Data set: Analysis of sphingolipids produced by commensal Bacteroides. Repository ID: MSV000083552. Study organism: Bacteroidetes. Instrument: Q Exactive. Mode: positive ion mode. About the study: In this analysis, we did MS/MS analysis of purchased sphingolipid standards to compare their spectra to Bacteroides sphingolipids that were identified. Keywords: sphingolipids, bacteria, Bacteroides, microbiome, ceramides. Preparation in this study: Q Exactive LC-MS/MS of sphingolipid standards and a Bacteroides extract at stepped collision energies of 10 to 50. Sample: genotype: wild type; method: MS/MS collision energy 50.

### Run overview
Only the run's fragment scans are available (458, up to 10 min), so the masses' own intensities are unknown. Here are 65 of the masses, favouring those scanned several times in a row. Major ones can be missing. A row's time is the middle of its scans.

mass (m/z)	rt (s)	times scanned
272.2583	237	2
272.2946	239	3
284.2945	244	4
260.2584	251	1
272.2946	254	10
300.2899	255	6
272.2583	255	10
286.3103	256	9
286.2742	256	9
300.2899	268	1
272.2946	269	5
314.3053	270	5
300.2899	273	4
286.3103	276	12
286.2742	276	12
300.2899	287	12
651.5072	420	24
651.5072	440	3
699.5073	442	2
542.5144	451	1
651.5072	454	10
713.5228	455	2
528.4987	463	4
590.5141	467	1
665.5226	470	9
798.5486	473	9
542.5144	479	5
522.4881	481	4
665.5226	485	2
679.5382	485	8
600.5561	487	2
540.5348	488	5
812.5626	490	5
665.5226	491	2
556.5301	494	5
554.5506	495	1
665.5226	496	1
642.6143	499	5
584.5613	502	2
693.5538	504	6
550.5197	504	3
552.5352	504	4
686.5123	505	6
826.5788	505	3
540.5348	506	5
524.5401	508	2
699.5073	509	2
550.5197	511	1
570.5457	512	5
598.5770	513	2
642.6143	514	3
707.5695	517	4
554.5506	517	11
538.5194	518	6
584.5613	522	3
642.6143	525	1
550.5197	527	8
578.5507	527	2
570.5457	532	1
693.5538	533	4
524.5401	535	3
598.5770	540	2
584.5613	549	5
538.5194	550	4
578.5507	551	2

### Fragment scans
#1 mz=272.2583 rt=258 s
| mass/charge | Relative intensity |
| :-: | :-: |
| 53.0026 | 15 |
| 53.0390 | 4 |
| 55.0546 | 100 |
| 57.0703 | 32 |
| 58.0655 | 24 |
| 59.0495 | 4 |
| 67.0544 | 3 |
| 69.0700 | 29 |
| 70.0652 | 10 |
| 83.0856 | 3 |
Likely formula C16H33NO2 ([M+H]+, ion C16H34NO2+).

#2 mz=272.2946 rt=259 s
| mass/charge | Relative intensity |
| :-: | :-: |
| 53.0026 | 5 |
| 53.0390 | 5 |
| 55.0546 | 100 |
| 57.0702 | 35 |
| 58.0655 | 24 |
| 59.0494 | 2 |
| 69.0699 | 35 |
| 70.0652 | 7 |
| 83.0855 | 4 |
Likely formula C17H37NO ([M+H]+, ion C17H38NO+).

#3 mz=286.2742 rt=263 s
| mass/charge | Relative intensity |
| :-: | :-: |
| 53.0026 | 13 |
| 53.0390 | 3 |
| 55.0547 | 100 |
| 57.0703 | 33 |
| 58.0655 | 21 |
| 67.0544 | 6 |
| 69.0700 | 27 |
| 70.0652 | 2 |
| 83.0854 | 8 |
Likely formula C17H35NO2 ([M+H]+, ion C17H36NO2+).

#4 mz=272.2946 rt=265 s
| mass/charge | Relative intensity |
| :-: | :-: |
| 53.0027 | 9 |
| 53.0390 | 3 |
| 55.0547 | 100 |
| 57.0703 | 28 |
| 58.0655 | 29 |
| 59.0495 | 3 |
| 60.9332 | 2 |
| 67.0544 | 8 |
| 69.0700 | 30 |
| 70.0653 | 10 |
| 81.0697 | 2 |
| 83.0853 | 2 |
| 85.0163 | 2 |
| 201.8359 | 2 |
Likely formula C17H37NO ([M+H]+, ion C17H38NO+).

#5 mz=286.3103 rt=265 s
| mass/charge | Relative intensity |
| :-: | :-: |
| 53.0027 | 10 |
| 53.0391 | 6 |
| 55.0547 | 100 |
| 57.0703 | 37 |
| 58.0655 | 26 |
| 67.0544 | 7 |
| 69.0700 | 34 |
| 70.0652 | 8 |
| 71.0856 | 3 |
Likely formula C18H39NO ([M+H]+, ion C18H40NO+).

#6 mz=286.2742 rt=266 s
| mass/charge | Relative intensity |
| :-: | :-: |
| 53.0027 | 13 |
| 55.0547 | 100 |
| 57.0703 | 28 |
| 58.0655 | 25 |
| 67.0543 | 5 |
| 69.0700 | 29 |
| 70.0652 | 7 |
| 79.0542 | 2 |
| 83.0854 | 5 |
Likely formula C17H35NO2 ([M+H]+, ion C17H36NO2+).

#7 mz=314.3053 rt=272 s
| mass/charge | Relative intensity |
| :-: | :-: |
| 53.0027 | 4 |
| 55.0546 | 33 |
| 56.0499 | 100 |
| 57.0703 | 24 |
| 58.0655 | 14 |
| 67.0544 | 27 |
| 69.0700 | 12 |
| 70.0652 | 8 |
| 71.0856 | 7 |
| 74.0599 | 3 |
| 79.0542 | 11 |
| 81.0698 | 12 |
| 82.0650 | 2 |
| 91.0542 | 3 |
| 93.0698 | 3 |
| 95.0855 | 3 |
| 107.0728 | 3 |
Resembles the [M+H]+ spectrum of SPB 18:1;O2 (m/z 300.2897); the precursor differs by +CH2. So [M+H]+ of C19H39NO2. Reads as one more CH2 (methylated form or homolog). Treat the relationship as a lead only.

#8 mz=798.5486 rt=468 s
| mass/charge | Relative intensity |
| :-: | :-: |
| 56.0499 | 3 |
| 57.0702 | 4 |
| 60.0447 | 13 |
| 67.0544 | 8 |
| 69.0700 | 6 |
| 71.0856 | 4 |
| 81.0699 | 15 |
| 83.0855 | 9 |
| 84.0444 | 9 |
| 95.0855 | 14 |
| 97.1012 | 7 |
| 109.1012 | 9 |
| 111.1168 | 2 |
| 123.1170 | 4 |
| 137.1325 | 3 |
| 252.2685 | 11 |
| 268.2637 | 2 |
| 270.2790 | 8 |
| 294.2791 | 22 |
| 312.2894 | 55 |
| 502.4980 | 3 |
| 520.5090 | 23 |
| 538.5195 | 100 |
Likely formula C40H80NO12P ([M+H]+, ion C40H81NO12P+). Likely class: Sphingolipids.

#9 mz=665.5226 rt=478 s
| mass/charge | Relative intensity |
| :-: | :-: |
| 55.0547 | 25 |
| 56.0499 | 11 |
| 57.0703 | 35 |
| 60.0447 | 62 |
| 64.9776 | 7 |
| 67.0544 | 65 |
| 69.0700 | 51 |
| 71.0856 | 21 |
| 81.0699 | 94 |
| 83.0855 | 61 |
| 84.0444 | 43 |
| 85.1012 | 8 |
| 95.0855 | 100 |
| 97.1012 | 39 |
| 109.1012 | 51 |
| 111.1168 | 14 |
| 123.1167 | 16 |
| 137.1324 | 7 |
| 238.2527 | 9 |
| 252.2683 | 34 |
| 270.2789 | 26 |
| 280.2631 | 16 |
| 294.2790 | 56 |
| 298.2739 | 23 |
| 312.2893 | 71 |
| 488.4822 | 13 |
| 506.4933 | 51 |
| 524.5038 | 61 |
[M+H]+ of PE-Cer 33:0;O3, C35H73N2O7P.

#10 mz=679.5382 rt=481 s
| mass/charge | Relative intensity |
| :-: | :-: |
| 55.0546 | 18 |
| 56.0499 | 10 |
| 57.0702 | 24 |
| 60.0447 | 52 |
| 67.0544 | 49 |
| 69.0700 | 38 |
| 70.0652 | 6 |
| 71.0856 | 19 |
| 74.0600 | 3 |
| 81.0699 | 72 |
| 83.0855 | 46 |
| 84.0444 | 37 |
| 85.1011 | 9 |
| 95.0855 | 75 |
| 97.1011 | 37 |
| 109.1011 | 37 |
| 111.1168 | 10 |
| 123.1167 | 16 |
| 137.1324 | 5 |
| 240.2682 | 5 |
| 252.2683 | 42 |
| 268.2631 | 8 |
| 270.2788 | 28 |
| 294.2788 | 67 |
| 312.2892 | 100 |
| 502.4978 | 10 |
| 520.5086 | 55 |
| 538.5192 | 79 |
Neutral losses: C2H8NO4P to 538.5192. Likely the lipid PE-Cer 34:0;O3 (C36H75N2O7P, [M+H]+).

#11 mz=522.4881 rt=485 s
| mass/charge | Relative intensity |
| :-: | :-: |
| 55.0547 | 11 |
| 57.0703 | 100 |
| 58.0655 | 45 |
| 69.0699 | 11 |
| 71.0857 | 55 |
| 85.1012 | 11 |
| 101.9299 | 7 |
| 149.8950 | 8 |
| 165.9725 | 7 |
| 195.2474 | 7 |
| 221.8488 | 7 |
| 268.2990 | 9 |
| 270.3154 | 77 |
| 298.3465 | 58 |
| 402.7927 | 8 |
Ion C33H64NO3+; neutral C33H63NO3, RDBE 3; structure open.

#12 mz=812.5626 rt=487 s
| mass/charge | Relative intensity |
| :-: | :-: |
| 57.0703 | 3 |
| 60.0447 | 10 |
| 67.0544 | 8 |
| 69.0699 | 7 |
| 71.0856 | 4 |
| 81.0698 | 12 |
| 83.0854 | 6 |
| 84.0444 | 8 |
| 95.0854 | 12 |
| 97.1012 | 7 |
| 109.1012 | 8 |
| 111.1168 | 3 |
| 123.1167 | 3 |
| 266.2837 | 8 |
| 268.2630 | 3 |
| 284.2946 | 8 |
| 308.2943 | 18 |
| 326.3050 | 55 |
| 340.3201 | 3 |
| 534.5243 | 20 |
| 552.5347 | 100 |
A weak lead: PI-Cer 35:0;O3, C41H82NO12P, [M+H]+.

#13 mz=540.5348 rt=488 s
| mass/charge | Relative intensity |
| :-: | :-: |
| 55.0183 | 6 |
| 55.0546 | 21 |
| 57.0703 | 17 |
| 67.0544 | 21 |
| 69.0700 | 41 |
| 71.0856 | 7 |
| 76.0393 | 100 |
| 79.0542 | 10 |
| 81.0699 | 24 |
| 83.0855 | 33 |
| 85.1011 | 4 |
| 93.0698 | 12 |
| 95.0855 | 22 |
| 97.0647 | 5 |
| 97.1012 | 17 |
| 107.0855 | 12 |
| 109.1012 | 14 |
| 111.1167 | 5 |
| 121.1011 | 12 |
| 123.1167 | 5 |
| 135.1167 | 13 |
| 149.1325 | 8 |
Ion C34H70NO3+; neutral C34H69NO3, RDBE 1; structure open.

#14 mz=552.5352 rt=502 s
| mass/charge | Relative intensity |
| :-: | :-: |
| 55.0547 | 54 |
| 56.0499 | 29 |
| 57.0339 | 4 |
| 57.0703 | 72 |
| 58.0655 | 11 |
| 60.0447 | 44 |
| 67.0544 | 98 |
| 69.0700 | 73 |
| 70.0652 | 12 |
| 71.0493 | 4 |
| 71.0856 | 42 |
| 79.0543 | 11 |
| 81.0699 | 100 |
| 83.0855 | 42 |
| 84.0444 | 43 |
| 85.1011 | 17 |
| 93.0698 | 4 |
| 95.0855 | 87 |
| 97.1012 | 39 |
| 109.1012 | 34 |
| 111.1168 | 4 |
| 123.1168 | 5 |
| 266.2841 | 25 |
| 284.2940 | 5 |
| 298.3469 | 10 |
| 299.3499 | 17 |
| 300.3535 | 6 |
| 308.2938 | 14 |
Likely the lipid Cer 35:0;O3 (C35H71NO4, [M+H-H2O]+).

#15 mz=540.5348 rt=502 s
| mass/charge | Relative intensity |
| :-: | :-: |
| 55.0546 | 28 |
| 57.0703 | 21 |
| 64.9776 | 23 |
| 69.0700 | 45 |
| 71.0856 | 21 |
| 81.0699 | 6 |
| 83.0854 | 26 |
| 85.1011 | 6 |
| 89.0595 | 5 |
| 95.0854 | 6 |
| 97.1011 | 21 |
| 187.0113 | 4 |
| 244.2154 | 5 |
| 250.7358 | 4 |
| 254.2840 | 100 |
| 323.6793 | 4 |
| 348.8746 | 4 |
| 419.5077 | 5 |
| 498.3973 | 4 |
Formula only (level 4): C34H69NO3, [M+H]+.

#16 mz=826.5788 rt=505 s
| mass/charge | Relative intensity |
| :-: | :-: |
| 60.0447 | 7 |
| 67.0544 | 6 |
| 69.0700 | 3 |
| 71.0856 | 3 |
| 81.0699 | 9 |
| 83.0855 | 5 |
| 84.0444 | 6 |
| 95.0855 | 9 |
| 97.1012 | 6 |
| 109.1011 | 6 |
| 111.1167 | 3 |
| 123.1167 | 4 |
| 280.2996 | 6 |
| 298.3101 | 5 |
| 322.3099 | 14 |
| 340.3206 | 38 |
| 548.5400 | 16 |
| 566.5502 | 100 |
Likely formula C42H84NO12P ([M+H]+, ion C42H85NO12P+). Likely class: Sphingolipids.

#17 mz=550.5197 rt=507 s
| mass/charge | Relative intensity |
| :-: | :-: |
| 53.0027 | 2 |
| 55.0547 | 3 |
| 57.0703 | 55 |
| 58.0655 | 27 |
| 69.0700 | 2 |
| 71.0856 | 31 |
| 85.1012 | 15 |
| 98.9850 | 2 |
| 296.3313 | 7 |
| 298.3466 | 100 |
Formula only (level 4): C35H67NO3, [M+H]+.

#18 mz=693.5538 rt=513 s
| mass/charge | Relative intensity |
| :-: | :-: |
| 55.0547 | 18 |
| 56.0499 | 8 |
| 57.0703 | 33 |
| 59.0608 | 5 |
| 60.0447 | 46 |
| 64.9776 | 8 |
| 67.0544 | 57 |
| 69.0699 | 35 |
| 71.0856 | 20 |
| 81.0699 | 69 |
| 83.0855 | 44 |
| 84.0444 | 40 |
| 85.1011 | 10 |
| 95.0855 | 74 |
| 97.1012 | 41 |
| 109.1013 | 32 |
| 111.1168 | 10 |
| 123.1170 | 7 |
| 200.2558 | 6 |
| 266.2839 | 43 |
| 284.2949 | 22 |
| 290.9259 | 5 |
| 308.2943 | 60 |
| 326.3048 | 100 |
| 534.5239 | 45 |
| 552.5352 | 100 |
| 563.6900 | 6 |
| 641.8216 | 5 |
Likely formula C37H77N2O7P ([M+H]+, ion C37H78N2O7P+). Likely class: Organic phosphoric acids and derivatives.

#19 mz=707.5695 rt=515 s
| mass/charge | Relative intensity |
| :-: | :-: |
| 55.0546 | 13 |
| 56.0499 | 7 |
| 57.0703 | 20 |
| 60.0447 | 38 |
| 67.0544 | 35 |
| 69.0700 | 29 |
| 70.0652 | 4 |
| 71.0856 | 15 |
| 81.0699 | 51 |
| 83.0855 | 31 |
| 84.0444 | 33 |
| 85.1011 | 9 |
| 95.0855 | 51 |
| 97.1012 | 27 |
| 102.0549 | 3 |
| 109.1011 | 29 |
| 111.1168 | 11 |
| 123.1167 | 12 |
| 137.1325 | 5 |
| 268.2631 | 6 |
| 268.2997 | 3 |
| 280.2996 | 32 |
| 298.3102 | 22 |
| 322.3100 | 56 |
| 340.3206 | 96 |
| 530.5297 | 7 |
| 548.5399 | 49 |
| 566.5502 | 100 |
Likely formula C38H79N2O7P ([M+H]+, ion C38H80N2O7P+). Likely class: Organic phosphoric acids and derivatives.

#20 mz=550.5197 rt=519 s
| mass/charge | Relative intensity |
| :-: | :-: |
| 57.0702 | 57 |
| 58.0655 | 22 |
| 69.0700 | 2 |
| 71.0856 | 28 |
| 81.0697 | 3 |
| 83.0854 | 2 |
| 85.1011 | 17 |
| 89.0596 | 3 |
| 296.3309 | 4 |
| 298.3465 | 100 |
C35H68NO3+ fits the precursor's mass; [M+H]+ of C35H67NO3. Structure not assigned.

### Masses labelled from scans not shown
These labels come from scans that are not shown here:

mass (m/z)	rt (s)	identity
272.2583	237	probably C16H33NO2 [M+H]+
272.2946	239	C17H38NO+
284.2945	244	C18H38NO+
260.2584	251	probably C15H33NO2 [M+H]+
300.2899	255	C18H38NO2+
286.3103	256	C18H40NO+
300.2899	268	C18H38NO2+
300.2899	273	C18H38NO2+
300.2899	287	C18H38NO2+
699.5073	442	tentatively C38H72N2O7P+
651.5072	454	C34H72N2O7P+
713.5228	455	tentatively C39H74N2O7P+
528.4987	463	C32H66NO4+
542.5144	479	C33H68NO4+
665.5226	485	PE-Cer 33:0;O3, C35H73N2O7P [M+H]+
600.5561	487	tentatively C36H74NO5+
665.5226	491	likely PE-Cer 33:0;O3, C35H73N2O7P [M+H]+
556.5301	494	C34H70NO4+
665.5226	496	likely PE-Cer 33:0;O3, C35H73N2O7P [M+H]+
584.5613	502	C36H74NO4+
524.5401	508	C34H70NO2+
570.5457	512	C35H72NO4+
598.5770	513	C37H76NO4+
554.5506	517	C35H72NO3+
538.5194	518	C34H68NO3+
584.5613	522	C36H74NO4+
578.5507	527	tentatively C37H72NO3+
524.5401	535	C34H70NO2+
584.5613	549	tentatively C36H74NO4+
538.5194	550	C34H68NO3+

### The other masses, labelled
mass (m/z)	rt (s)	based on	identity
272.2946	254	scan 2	probably C17H37NO [M+H]+
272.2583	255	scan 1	probably C16H33NO2 [M+H]+
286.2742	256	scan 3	probably C17H35NO2 [M+H]+
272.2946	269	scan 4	probably C17H37NO [M+H]+
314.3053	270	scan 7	probably C19H39NO2 [M+H]+
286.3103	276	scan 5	probably C18H39NO [M+H]+
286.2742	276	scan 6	probably C17H35NO2 [M+H]+
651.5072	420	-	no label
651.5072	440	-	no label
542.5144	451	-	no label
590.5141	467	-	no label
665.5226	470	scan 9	PE-Cer 33:0;O3, C35H73N2O7P [M+H]+
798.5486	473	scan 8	probably C40H80NO12P [M+H]+
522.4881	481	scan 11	C33H64NO3+
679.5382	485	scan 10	likely PE-Cer 34:0;O3, C36H75N2O7P [M+H]+
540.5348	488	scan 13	C34H70NO3+
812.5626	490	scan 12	tentatively PI-Cer 35:0;O3, C41H82NO12P [M+H]+
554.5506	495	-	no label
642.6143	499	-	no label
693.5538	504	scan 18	probably C37H77N2O7P [M+H]+
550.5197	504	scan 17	probably C35H67NO3 [M+H]+
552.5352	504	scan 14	likely Cer 35:0;O3, C35H71NO4 [M+H-H2O]+
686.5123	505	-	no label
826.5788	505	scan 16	probably C42H84NO12P [M+H]+
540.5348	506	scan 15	probably C34H69NO3 [M+H]+
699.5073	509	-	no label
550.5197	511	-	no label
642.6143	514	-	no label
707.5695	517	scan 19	probably C38H79N2O7P [M+H]+
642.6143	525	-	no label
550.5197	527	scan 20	probably C35H67NO3 [M+H]+
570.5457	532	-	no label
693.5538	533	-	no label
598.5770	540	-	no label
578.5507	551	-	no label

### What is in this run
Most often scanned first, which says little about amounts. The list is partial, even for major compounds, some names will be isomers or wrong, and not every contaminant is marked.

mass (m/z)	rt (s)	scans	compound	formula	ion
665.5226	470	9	PE-Cer 33:0;O3	C35H73N2O7P	[M+H]+
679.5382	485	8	likely PE-Cer 34:0;O3	C36H75N2O7P	[M+H]+
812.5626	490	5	tentatively PI-Cer 35:0;O3	C41H82NO12P	[M+H]+
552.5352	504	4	likely Cer 35:0;O3	C35H71NO4	[M+H-H2O]+